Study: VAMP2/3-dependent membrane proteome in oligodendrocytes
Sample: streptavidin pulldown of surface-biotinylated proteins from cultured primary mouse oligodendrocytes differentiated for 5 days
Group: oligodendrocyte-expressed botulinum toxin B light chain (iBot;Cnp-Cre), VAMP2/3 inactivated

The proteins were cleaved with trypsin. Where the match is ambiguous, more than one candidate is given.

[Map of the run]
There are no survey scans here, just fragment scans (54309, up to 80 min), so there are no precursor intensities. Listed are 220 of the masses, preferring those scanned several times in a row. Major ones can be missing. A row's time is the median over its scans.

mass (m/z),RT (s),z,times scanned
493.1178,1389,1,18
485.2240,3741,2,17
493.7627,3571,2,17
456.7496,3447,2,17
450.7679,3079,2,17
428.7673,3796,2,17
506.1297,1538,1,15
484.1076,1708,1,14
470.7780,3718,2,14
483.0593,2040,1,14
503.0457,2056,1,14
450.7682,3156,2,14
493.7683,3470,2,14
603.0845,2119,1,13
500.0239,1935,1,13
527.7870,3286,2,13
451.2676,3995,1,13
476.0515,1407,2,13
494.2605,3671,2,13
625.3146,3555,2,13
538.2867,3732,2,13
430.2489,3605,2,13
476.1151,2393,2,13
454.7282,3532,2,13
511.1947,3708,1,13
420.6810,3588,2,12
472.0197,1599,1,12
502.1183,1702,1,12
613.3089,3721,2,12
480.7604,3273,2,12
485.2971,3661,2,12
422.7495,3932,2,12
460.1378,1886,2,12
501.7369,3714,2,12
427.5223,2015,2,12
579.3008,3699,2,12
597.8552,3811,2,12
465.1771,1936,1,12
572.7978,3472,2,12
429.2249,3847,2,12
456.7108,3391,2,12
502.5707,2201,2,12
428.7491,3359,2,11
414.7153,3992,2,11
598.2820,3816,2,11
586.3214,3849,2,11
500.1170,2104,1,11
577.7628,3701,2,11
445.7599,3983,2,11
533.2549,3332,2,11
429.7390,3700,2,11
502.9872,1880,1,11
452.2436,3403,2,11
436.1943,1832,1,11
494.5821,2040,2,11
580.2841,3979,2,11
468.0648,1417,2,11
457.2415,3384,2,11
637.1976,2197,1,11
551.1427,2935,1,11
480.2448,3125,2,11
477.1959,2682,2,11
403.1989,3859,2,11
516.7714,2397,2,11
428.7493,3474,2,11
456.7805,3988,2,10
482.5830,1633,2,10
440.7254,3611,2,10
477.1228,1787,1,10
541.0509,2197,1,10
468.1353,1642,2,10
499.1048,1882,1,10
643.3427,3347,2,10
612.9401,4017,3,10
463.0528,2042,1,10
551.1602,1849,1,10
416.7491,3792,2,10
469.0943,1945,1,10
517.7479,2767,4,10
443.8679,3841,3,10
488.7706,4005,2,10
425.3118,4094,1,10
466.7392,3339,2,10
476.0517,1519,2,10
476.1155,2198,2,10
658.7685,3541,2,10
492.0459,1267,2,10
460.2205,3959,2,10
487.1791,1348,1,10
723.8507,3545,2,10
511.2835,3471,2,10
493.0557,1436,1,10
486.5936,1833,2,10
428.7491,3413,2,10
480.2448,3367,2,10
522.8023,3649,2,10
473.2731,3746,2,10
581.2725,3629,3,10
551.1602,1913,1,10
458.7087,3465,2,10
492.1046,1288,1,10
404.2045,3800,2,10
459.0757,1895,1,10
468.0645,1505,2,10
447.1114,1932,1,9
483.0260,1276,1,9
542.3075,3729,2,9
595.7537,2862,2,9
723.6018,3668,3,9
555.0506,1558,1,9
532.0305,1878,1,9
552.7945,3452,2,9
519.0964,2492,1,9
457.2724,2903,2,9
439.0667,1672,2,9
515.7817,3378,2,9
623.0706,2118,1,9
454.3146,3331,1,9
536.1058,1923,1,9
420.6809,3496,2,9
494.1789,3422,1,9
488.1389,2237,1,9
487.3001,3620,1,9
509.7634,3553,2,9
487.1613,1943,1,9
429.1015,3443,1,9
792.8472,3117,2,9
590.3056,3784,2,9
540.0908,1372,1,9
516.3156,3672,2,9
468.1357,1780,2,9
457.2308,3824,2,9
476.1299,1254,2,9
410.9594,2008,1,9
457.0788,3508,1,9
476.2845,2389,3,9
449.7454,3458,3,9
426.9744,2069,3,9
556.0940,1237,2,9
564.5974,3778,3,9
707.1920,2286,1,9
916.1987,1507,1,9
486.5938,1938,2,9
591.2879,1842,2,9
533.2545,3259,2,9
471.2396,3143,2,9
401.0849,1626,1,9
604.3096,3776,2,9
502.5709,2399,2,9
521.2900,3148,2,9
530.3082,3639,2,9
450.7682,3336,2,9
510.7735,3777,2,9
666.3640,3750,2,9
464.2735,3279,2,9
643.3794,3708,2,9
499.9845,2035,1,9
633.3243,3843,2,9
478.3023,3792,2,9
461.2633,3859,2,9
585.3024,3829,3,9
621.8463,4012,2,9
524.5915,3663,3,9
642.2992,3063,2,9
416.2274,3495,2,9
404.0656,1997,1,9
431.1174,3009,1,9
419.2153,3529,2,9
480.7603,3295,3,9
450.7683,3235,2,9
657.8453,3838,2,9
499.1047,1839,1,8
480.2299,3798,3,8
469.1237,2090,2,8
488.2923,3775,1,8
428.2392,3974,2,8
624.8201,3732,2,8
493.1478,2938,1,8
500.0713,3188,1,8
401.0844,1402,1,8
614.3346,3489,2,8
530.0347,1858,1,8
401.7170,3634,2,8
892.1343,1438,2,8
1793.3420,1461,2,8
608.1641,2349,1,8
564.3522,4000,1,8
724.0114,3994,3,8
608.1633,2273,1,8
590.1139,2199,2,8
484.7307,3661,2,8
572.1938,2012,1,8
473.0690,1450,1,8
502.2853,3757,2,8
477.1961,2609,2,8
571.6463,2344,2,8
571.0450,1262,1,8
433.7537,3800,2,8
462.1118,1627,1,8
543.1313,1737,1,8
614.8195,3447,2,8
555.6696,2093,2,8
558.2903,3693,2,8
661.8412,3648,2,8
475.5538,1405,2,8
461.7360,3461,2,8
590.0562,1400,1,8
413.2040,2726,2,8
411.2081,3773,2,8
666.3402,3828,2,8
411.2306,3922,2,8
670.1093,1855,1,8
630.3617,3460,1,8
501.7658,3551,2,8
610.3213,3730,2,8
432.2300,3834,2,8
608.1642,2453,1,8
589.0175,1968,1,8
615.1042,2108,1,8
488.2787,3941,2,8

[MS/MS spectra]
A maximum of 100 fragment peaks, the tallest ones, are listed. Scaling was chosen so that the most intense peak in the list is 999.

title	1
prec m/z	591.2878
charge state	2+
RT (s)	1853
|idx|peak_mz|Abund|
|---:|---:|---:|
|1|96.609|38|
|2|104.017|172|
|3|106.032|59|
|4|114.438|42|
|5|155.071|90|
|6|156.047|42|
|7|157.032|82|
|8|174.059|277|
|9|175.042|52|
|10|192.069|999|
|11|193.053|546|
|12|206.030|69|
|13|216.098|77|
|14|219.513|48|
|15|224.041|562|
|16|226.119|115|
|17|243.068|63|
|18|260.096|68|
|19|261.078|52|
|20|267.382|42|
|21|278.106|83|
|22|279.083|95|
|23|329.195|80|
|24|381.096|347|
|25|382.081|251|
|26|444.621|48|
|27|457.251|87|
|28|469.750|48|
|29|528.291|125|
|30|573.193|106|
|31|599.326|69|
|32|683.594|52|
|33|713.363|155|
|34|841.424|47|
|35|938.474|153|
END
What each peak is:
329.195,y3 +PGR
457.251,y5 +GA
528.291,y6 +A
599.326,y7 +A
713.363,y8 +N
841.424,y9 +Q
938.474,y10 +P
469.750,y10²⁺
216.098,a2
Leading candidate: NEPQNAAGAPGR - 0.99

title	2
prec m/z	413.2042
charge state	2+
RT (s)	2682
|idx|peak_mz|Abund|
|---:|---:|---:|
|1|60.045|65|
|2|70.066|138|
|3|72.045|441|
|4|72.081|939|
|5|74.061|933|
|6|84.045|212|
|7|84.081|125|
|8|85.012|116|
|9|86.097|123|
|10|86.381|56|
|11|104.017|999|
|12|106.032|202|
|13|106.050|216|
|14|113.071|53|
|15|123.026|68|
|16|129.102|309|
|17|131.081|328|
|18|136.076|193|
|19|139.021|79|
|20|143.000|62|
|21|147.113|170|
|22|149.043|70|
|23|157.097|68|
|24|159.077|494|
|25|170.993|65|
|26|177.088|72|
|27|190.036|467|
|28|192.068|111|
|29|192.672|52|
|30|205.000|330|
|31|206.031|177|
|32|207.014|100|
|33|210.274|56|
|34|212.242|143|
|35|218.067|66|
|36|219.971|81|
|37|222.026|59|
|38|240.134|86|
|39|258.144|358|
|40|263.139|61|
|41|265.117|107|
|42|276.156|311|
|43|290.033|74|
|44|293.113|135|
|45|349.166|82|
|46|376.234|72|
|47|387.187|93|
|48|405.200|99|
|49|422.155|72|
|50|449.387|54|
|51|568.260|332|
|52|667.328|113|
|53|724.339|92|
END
What each peak is:
147.113,y1 +K
276.156,y2 +E
405.200,y3 +E
568.260,y4 +Y
667.328,y5 +V
724.339,y6 +G
159.077,b2 +TG
258.144,b3 +V
129.102,y1-H2O
387.187,y3-H2O
240.134,b3-H2O
74.061,a1
131.081,a2
157.097,internal-GV
263.139,internal-VY
265.117,internal-YE-CO
293.113,internal-YE
422.155,internal-YEE
72.081,imm(V)
84.045,imm(E-H2O)
84.081,imm(K-NH3)
136.076,imm(Y)
Leading candidate: TGVYEEK - 0.99

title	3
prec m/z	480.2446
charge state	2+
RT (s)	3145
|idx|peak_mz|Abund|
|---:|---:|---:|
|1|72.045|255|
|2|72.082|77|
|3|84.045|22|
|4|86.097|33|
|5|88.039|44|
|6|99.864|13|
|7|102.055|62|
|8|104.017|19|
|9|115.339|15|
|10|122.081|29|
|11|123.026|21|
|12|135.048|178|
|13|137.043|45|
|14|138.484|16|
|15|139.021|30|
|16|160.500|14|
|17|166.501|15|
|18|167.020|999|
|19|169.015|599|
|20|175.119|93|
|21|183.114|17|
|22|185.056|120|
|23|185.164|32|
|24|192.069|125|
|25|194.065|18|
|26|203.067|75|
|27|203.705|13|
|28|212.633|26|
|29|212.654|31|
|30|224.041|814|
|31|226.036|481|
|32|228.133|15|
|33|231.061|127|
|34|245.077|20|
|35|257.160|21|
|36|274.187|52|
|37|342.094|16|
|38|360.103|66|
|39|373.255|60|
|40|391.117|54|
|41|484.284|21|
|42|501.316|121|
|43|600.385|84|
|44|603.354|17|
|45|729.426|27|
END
What each peak is:
175.119,y1 +R
274.187,y2 +V
373.255,y3 +V
501.316,y4 +Q
600.385,y5 +V
729.426,y6 +E
231.061,b2 +DD
360.103,b3 +E
257.160,y2-NH3
484.284,y4-NH3
342.094,b3-H2O
88.039,a1
203.067,a2
72.082,imm(V)
84.045,imm(E-H2O)
102.055,imm(E)
Leading candidate: DDEVQVVR - 0.99

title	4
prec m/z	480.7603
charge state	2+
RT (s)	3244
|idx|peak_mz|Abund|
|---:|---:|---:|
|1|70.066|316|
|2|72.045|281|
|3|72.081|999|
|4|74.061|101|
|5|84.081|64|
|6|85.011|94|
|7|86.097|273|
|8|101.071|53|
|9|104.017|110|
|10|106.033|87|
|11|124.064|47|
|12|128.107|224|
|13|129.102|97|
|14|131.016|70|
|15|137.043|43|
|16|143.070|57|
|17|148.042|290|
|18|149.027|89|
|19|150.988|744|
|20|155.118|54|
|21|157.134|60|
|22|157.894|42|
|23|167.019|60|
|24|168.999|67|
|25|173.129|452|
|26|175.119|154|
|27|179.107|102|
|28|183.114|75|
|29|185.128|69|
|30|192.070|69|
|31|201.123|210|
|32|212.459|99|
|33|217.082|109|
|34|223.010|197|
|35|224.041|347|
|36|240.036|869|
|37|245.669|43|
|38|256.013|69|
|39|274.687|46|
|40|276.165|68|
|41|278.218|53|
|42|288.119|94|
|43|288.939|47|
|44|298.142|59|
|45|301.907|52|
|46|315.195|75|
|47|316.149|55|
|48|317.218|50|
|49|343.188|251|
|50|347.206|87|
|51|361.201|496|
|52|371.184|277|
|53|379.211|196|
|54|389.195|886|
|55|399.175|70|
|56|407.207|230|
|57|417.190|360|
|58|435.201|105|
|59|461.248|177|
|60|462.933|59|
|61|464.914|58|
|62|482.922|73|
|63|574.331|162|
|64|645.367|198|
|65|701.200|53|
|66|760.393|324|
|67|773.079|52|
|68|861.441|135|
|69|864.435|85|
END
What each peak is:
175.119,y1 +R
276.165,y2 +T
347.206,y3 +A
461.248,y4 +N
574.331,y5 +L
645.367,y6 +A
760.393,y7 +D
861.441,y8 +T
201.123,b2 +VT
316.149,b3 +D
183.114,b2-H2O
298.142,b3-H2O
173.129,a2
288.119,internal-TDA
72.081,imm(V)
74.061,imm(T)
86.097,imm(L/I)
Leading candidate: VTDALNATR - 0.99

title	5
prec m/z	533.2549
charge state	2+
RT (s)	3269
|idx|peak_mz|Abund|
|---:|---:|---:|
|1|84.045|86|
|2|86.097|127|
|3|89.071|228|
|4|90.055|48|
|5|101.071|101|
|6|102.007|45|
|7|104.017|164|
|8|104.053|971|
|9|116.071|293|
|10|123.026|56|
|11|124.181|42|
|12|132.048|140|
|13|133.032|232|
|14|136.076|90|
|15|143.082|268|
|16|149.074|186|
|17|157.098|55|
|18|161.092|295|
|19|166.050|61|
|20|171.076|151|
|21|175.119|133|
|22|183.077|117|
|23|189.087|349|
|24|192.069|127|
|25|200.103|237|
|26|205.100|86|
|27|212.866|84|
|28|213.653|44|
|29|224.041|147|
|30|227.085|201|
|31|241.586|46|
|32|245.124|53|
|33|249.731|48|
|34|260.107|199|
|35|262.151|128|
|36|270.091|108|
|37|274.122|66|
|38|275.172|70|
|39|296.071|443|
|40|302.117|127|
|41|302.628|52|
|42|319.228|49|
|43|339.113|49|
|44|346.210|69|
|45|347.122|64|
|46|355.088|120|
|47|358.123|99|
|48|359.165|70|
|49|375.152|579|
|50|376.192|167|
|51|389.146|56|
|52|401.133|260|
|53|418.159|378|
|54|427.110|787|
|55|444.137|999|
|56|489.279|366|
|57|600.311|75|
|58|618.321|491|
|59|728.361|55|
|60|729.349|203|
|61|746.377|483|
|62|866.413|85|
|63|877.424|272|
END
What each peak is:
175.119,y1 +R
262.151,y2 +S
376.192,y3 +N
489.279,y4 +L
618.321,y5 +E
746.377,y6 +Q
877.424,y7 +M
189.087,b2 +ST
245.124,y2-NH3
359.165,y3-NH3
600.311,y5-H2O
729.349,y6-NH3
171.076,b2-H2O
302.117,b3-H2O
161.092,a2
84.045,imm(E-H2O)
86.097,imm(L/I)
101.071,imm(Q)
104.053,imm(M)
Leading candidate: STMQELNSR - 0.99

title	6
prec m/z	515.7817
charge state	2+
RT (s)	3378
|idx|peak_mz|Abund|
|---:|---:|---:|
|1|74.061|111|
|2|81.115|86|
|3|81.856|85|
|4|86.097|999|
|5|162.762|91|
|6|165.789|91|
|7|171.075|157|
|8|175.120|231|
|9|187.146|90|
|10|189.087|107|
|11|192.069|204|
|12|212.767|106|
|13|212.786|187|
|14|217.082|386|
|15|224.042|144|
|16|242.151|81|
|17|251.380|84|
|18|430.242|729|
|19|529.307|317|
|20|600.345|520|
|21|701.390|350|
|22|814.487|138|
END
What each peak is:
175.120,y1 +R
430.242,y4 +PAS
529.307,y5 +V
600.345,y6 +A
701.390,y7 +T
814.487,y8 +L
217.082,b2 +TD
74.061,a1
189.087,a2
86.097,imm(L/I)
Leading candidate: TDLTAVPASR - 0.99

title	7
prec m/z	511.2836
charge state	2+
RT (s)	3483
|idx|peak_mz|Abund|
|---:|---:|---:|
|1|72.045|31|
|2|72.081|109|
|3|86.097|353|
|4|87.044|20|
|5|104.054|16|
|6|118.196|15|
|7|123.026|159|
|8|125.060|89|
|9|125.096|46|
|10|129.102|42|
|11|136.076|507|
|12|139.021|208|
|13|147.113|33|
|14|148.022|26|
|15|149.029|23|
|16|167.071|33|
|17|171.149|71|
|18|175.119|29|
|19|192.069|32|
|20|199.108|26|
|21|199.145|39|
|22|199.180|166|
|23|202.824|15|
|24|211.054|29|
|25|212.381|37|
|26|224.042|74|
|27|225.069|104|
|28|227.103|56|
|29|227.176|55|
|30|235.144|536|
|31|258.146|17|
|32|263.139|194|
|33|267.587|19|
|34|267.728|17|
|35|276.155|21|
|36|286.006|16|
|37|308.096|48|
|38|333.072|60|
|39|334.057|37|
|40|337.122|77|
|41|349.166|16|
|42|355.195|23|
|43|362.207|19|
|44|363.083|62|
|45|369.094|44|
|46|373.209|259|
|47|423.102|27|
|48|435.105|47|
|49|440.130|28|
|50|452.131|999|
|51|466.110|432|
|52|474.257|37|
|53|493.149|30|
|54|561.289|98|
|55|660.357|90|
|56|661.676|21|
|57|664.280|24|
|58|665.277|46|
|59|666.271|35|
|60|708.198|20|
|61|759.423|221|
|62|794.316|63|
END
What each peak is:
147.113,y1 +K
276.155,y2 +E
373.209,y3 +P
474.257,y4 +T
561.289,y5 +S
660.357,y6 +V
759.423,y7 +V
263.139,b2 +YV
362.207,b3 +V
129.102,y1-H2O
258.146,y2-H2O
355.195,y3-H2O
235.144,a2
72.081,imm(V)
136.076,imm(Y)
Leading candidate: YVVVSTPEK - 0.99

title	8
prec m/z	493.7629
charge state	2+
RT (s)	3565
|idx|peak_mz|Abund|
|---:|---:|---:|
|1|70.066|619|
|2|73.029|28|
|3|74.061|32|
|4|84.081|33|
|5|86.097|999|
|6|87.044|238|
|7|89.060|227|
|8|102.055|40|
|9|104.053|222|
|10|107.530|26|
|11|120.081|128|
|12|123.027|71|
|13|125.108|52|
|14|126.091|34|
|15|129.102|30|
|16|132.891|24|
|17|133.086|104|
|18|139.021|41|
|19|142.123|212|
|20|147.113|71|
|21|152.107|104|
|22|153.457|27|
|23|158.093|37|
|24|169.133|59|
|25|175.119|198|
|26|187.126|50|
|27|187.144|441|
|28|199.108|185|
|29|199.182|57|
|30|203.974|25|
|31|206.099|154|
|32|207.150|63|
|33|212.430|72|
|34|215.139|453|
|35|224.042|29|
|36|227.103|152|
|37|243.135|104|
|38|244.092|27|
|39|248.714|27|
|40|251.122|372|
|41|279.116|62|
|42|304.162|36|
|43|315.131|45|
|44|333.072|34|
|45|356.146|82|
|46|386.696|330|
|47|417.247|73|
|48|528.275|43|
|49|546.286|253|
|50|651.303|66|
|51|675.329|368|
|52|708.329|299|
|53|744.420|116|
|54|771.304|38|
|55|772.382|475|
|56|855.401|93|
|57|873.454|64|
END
What each peak is:
175.119,y1 +R
304.162,y2 +E
417.247,y3 +I
546.286,y4 +E
675.329,y5 +E
772.382,y6 +P
386.696,y6²⁺
215.139,b2 +LT
158.093,y1-NH3
528.275,y4-H2O
187.144,a2
199.108,internal-TP
227.103,internal-PE
243.135,internal-EI
356.146,internal-PEE
70.066,imm(P)
74.061,imm(T)
86.097,imm(L/I)
102.055,imm(E)
Leading candidate: LTPEEIER - 0.99

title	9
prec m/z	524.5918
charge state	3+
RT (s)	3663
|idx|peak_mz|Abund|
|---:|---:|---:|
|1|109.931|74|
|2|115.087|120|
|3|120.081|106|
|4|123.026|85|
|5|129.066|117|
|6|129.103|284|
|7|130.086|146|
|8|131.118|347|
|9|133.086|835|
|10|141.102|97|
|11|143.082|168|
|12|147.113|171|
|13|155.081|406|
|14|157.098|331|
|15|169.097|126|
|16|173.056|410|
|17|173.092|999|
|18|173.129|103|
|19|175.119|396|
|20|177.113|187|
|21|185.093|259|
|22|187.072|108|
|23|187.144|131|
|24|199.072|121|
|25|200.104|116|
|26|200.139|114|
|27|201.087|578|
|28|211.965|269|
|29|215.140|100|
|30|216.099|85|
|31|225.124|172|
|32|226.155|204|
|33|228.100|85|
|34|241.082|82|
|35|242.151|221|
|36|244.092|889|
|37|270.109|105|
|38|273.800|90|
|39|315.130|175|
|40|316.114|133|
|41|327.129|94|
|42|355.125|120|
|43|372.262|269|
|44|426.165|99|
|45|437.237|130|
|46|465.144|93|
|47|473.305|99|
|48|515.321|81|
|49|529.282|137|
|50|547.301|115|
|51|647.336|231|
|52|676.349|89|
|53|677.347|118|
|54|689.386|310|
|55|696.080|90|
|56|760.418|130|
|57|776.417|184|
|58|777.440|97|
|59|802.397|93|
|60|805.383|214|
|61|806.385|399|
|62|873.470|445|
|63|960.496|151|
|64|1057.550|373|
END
What each peak is:
147.113,y1 +K
372.262,y3 +PK
473.305,y4 +T
689.386,y6 +SE
776.417,y7 +S
873.470,y8 +P
437.237,y8²⁺
960.496,y9 +S
1057.550,y10 +P
529.282,y10²⁺
201.087,b2 +AE
316.114,b3 +D
129.103,y1-H2O
130.086,y1-NH3
677.347,y14-H2O²⁺
355.125,b4-H2O
426.165,b5-H2O
173.092,a2
200.104,internal-GAA
244.092,internal-DGA
315.130,internal-DGAA
Leading candidate: AEDGAAPSPSSETPKK - 0.99

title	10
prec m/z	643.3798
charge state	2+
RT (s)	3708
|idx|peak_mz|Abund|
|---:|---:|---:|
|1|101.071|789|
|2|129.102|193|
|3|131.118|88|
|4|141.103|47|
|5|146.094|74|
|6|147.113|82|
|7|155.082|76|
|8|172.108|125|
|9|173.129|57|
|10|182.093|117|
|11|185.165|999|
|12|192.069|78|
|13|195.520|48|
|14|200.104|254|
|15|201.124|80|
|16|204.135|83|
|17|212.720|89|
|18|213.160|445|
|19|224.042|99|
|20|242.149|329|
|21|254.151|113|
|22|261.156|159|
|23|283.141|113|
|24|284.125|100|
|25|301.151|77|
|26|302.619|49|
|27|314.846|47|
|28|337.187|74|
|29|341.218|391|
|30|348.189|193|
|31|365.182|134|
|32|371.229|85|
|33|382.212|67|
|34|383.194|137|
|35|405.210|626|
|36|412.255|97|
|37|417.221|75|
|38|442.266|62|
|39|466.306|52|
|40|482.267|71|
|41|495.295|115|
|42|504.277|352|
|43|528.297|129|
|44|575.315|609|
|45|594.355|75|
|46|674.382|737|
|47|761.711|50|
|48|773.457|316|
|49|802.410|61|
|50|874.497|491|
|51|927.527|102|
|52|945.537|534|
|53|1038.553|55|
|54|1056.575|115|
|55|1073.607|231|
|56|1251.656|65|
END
What each peak is:
147.113,y1 +K
204.135,y2 +G
261.156,y3 +G
348.189,y4 +S
405.210,y5 +G
504.277,y6 +V
575.315,y7 +A
674.382,y8 +V
773.457,y9 +V
874.497,y10 +T
945.537,y11 +A
213.160,b2 +VL
341.218,b3 +Q
412.255,b4 +A
129.102,y1-H2O
927.527,y11-H2O
1056.575,y12-NH3
528.297,y12-H2O²⁺
495.295,b5-H2O
594.355,b6-H2O
185.165,a2
172.108,internal-QA-CO
173.129,internal-TV-CO
200.104,internal-QA
201.124,internal-TV
242.149,internal-LQ
283.141,internal-QAT-H2O
301.151,internal-QAT
371.229,internal-ATVV
101.071,imm(Q)
Leading candidate: VLQATVVAVGSGGK - 0.99

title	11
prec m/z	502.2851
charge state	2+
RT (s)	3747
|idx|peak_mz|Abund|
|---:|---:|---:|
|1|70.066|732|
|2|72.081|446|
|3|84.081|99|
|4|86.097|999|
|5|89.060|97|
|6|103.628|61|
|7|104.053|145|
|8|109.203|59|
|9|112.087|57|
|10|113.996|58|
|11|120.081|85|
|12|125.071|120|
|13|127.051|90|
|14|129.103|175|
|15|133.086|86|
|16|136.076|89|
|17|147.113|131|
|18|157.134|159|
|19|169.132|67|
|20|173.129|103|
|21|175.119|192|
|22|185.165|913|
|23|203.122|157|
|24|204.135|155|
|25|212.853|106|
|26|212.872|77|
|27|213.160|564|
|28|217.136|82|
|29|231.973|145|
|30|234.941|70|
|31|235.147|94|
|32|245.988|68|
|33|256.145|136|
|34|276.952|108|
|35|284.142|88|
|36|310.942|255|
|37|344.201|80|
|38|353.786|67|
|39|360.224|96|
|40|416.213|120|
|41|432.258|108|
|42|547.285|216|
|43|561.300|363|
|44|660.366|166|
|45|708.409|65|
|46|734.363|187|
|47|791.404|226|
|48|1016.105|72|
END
What each peak is:
147.113,y1 +K
204.135,y2 +G
360.224,y4 +GV
561.300,y7 +GSG
660.366,y8 +V
791.404,y9 +M
213.160,b2 +VI
344.201,b3 +M
129.103,y1-H2O
185.165,a2
72.081,imm(V)
84.081,imm(K-NH3)
86.097,imm(L/I)
104.053,imm(M)
Leading candidate: VIMVGSGGVGK - 0.99

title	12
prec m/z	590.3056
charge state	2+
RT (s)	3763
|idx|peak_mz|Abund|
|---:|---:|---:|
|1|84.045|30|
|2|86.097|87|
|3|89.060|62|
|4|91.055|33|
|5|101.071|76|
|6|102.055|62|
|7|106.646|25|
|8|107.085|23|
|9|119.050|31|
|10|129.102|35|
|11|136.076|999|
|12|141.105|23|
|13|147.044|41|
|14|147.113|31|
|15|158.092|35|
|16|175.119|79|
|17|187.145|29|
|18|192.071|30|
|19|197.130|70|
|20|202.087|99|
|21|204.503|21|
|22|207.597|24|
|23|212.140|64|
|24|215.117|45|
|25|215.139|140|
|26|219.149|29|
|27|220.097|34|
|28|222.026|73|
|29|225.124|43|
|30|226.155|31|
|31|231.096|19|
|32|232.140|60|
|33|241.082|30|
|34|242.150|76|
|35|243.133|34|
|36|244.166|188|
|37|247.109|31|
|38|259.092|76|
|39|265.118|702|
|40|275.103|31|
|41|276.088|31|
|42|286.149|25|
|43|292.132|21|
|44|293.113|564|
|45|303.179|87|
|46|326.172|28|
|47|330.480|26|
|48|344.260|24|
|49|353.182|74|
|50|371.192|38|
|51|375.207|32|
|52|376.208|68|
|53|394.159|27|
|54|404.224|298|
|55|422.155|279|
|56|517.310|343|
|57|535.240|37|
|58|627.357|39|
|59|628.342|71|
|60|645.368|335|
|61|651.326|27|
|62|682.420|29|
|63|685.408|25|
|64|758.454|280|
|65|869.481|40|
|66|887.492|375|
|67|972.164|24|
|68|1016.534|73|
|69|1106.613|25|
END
What each peak is:
175.119,y1 +R
232.140,y2 +G
303.179,y3 +A
404.224,y4 +T
517.310,y5 +I
645.368,y6 +Q
758.454,y7 +L
887.492,y8 +E
1016.534,y9 +E
293.113,b2 +YE
422.155,b3 +E
535.240,b4 +L
158.092,y1-NH3
215.117,y2-NH3
286.149,y3-NH3
627.357,y6-H2O
628.342,y6-NH3
869.481,y8-H2O
275.103,b2-H2O
265.118,a2
394.159,a3
187.145,internal-IT-CO
197.130,internal-IT-H2O
215.139,internal-IT
225.124,internal-EL-H2O
231.096,internal-EE-CO
241.082,internal-EE-H2O
242.150,internal-LQ
243.133,internal-EL
259.092,internal-EE
353.182,internal-ELQ-H2O
371.192,internal-ELQ
84.045,imm(E-H2O)
86.097,imm(L/I)
101.071,imm(Q)
102.055,imm(E)
136.076,imm(Y)
Leading candidate: YEELQITAGR - 0.99

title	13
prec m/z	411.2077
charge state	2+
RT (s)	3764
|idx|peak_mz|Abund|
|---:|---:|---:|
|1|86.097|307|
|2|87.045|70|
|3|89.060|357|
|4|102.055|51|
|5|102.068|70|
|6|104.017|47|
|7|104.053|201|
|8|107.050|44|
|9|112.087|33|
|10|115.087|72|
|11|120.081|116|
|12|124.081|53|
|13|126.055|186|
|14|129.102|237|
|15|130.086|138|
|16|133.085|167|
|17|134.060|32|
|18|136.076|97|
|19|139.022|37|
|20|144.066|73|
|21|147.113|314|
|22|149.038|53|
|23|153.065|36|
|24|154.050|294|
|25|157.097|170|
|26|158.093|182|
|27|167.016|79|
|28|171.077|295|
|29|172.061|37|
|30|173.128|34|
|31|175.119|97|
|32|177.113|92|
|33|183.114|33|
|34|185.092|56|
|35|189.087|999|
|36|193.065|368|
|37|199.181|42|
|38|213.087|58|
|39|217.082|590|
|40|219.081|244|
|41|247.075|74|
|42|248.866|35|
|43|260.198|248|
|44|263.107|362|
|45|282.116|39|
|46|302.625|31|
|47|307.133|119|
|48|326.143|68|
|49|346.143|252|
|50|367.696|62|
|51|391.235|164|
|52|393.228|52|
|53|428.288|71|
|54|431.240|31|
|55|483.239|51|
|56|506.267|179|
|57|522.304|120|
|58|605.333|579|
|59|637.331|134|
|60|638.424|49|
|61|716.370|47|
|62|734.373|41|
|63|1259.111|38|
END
What each peak is:
147.113,y1 +K
260.198,y2 +L
391.235,y3 +M
506.267,y4 +D
605.333,y5 +V
734.373,y6 +E
367.696,y6²⁺
217.082,b2 +SE
129.102,y1-H2O
130.086,y1-NH3
716.370,y6-H2O
189.087,a2
219.081,internal-DM-CO
247.075,internal-DM
346.143,internal-VDM
86.097,imm(L/I)
102.055,imm(E)
104.053,imm(M)
Leading candidate: SEVDMLK - 0.99

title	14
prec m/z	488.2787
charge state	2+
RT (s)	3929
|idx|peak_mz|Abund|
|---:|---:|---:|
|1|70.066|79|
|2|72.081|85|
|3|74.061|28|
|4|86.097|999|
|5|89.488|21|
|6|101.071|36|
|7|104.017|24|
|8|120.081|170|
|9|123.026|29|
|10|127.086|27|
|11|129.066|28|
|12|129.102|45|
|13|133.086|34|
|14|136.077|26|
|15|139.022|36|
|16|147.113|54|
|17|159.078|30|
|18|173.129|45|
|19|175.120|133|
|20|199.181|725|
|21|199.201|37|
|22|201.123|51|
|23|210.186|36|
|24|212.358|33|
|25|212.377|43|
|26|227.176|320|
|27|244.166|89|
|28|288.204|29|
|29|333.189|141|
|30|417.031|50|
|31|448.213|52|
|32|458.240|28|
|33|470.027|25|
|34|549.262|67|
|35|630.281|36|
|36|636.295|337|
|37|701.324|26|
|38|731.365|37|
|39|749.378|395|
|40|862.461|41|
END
What each peak is:
175.120,y1 +R
333.189,y3 +SA
448.213,y4 +D
549.262,y5 +T
636.295,y6 +S
749.378,y7 +L
862.461,y8 +L
227.176,b2 +LL
731.365,y7-H2O
199.181,a2
159.078,internal-SA
173.129,internal-LS-CO
201.123,internal-LS
74.061,imm(T)
86.097,imm(L/I)
Leading candidate: LLLSTDSAR - 0.99

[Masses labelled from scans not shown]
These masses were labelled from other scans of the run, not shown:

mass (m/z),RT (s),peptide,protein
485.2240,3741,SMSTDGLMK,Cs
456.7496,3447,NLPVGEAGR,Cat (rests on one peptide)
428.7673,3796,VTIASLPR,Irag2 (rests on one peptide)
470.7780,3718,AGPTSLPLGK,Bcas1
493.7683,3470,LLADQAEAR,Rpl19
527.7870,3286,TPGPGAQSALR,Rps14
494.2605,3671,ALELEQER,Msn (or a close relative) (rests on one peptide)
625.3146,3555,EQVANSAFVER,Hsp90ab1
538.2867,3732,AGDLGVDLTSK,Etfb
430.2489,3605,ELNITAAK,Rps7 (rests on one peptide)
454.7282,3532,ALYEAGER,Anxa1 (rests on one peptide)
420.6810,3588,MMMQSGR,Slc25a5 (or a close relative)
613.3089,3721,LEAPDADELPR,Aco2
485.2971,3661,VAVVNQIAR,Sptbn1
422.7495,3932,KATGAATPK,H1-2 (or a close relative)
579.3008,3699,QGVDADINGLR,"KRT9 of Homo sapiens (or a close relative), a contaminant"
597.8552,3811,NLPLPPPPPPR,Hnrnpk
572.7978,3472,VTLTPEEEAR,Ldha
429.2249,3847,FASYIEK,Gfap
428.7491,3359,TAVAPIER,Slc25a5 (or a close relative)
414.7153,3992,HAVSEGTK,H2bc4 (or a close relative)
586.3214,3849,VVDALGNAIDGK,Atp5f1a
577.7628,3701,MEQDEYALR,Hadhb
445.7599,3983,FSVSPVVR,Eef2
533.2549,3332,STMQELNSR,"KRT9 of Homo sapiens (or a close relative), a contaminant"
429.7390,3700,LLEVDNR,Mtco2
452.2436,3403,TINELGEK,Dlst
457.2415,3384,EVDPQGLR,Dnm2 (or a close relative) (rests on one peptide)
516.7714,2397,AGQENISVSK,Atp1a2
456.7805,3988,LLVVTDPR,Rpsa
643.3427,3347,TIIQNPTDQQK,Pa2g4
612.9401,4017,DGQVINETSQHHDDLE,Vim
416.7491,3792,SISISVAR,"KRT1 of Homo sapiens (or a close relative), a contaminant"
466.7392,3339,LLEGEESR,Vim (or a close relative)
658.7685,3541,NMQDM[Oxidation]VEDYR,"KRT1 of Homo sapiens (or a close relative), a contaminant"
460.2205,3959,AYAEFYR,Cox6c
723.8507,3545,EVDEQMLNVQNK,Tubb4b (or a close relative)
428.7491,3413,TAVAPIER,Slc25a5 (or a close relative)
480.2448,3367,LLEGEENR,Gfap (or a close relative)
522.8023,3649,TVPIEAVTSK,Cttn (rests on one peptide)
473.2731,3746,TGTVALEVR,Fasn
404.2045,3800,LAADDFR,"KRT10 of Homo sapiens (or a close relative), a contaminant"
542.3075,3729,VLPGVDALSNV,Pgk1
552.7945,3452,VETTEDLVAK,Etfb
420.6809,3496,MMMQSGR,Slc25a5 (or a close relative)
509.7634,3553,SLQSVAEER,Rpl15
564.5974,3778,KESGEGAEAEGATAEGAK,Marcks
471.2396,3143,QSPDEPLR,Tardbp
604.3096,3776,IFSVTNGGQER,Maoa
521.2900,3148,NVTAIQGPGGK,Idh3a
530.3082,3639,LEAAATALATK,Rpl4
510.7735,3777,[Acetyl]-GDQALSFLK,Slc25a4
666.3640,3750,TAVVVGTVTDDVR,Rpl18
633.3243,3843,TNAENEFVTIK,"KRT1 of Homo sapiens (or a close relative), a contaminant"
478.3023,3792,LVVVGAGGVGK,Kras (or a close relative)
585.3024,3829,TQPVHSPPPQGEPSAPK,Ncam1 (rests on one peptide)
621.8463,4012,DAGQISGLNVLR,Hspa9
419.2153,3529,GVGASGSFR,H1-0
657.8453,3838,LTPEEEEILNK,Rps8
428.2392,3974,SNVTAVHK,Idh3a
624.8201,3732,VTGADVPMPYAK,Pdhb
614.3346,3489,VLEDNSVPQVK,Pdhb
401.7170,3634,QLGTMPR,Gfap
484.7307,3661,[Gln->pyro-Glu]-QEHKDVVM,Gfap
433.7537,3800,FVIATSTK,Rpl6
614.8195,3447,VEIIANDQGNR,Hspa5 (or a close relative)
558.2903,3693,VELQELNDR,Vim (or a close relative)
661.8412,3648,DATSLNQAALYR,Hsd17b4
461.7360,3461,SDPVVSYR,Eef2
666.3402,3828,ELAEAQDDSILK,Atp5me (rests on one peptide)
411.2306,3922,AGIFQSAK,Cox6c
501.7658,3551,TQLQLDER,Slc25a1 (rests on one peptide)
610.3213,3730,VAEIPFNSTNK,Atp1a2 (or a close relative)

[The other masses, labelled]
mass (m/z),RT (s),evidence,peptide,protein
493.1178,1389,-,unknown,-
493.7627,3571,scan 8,LTPEEIER,Hspa5
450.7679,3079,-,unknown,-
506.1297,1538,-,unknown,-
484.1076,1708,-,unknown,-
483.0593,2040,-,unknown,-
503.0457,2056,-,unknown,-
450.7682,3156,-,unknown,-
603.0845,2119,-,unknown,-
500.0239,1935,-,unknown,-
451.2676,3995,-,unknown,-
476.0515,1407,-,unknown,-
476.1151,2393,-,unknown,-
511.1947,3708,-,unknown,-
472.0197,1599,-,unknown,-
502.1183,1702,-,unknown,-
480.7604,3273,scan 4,VTDALNATR,Hspd1
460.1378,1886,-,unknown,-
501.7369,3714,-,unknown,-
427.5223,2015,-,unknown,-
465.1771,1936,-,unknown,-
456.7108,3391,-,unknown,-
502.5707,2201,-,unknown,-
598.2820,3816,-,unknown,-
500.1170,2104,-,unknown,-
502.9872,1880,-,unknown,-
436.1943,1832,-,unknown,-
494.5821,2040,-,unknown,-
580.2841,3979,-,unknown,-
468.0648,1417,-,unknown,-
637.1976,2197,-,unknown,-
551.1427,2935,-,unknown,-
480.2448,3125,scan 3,DDEVQVVR,Rpl26
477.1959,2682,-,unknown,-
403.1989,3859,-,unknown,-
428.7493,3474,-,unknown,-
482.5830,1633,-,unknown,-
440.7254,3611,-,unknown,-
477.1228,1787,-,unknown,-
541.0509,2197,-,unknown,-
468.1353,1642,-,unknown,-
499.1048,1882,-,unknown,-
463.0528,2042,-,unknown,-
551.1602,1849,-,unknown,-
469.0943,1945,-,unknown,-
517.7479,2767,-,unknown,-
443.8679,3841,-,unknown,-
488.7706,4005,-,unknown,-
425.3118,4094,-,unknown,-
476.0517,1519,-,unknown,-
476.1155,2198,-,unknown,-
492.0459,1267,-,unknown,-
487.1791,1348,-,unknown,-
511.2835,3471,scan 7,YVVVSTPEK,Bsg
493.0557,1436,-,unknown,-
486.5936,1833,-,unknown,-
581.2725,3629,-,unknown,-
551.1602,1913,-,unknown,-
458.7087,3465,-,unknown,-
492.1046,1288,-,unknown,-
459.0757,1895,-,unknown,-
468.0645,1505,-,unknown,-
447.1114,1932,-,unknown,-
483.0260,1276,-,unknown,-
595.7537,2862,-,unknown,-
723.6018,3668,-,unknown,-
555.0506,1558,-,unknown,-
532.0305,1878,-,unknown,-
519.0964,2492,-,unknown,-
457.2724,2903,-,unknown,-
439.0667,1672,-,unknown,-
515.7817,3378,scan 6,TDLTAVPASR,Ivd
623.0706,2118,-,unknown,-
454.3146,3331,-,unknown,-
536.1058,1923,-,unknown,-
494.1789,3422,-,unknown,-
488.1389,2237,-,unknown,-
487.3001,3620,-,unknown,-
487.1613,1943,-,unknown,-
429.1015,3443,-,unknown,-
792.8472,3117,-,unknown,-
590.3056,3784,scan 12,YEELQITAGR,"KRT1 of Homo sapiens (or a close relative), a contaminant"
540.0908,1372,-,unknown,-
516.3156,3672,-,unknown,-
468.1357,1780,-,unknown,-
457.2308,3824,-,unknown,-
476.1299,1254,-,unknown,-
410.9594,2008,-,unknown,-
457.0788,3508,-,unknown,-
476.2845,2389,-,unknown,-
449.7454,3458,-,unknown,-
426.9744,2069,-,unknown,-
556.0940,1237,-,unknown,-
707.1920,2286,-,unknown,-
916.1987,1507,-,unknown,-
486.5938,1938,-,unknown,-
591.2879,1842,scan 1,NEPQNAAGAPGR,Rab5c
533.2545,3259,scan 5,STMQELNSR,"KRT9 of Homo sapiens (or a close relative), a contaminant"
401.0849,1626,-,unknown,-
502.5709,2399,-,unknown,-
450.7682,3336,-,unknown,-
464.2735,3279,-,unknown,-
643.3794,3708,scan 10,VLQATVVAVGSGGK,Hspe1
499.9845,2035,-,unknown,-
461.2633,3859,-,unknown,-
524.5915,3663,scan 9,AEDGAAPSPSSETPKK,Marcks
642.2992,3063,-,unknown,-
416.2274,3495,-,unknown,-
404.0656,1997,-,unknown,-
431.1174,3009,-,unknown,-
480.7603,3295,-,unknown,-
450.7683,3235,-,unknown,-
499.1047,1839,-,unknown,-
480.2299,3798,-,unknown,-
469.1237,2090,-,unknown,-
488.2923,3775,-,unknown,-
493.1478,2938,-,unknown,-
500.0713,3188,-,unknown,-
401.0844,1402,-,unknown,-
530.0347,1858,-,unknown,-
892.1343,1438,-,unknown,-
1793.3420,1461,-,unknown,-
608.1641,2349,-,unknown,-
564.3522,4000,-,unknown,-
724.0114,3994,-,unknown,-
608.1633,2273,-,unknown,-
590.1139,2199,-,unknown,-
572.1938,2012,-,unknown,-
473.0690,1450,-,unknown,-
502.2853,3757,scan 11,VIMVGSGGVGK,Rala (or a close relative)
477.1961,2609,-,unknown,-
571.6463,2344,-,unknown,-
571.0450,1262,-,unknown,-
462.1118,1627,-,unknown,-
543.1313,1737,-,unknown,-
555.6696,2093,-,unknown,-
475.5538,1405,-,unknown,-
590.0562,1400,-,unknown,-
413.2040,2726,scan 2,TGVYEEK,Canx
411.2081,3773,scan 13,SEVDMLK,Anxa2
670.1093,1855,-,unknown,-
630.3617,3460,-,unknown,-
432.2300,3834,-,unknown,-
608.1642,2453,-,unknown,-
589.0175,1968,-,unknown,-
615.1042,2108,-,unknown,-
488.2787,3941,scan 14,LLLSTDSAR,Slc3a2

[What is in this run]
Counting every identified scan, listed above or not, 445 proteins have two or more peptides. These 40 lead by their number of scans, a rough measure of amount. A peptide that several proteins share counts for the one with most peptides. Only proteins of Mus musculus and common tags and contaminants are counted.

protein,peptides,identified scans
"Vimentin (Vim, P20152)",36,262
"Actin, cytoplasmic 2 (Actg1, P63260) (or a close relative)",19,209
"Keratin, type II cytoskeletal 1 (KRT1, P04264, Homo sapiens), a common contaminant",23,160
"Keratin, type I cytoskeletal 9 (KRT9, P35527, Homo sapiens), a common contaminant",15,116
"Glial fibrillary acidic protein (Gfap, P03995)",28,112
"Histone H2B type 1-C/E/G (H2bc4, Q6ZWY9) (or a close relative)",8,94
"ADP/ATP translocase 2 (Slc25a5, P51881)",7,91
"Albumin (ALB, P02769, Bos taurus), a common contaminant",13,86
"Keratin, type I cytoskeletal 10 (KRT10, P13645, Homo sapiens), a common contaminant",20,80
"ATP synthase F(1) complex subunit alpha, mitochondrial (Atp5f1a, Q03265)",20,77
"Endoplasmic reticulum chaperone BiP (Hspa5, P20029)",24,76
"Sodium/potassium-transporting ATPase subunit alpha-2 (Atp1a2, Q6PIE5)",19,74
"Keratin, type II cytoskeletal 2 epidermal (KRT2, P35908, Homo sapiens), a common contaminant",14,67
"Histone H1.2 (H1-2, P15864)",10,61
"Streptavidin (P22629, Streptomyces avidinii), a common contaminant",9,58
"Elongation factor 1-alpha 1 (Eef1a1, P10126)",11,53
"Aconitate hydratase, mitochondrial (Aco2, Q99KI0)",10,51
"Trypsin (P00761, Sus scrofa), a common contaminant",3,51
"ATP synthase F(1) complex catalytic subunit beta, mitochondrial (Atp5f1b, P56480)",11,50
"Non-selective voltage-gated ion channel VDAC1 (Vdac1, Q60932)",11,44
"60 kDa heat shock protein, mitochondrial (Hspd1, P63038)",10,42
"Breast carcinoma-amplified sequence 1 homolog (Bcas1, Q80YN3)",6,42
"Fatty acid synthase (Fasn, P19096)",21,39
"Ubiquitin-ribosomal protein eS31 fusion protein (Rps27a, P62983) (or a close relative)",4,39
"Glutamate dehydrogenase 1, mitochondrial (Glud1, P26443)",13,38
"Tubulin alpha-1A chain (Tuba1a, P68369) (or a close relative)",11,38
"Myristoylated alanine-rich C-kinase substrate (Marcks, P26645)",6,38
"Stress-70 protein, mitochondrial (Hspa9, P38647)",12,37
"Cofilin-1 (Cfl1, P18760)",4,36
"Pyruvate carboxylase, mitochondrial (Pc, Q05920)",12,35
"Peroxisomal multifunctional enzyme type 2 (Hsd17b4, P51660)",9,35
"Heat shock protein HSP 90-beta (Hsp90ab1, P11499)",11,34
"Sodium/potassium-transporting ATPase subunit alpha-1 (Atp1a1, Q8VDN2)",9,34
"Heat shock cognate 71 kDa protein (Hspa8, P63017)",14,33
"Tubulin beta-4B chain (Tubb4b, P68372)",9,33
"Spectrin beta chain, non-erythrocytic 1 (Sptbn1, Q62261)",17,31
"2',3'-cyclic-nucleotide 3'-phosphodiesterase (Cnp, P16330)",13,31
"Heterogeneous nuclear ribonucleoproteins A2/B1 (Hnrnpa2b1, O88569)",6,30
"Citrate synthase, mitochondrial (Cs, Q9CZU6)",5,29
"Transitional endoplasmic reticulum ATPase (Vcp, Q01853)",12,28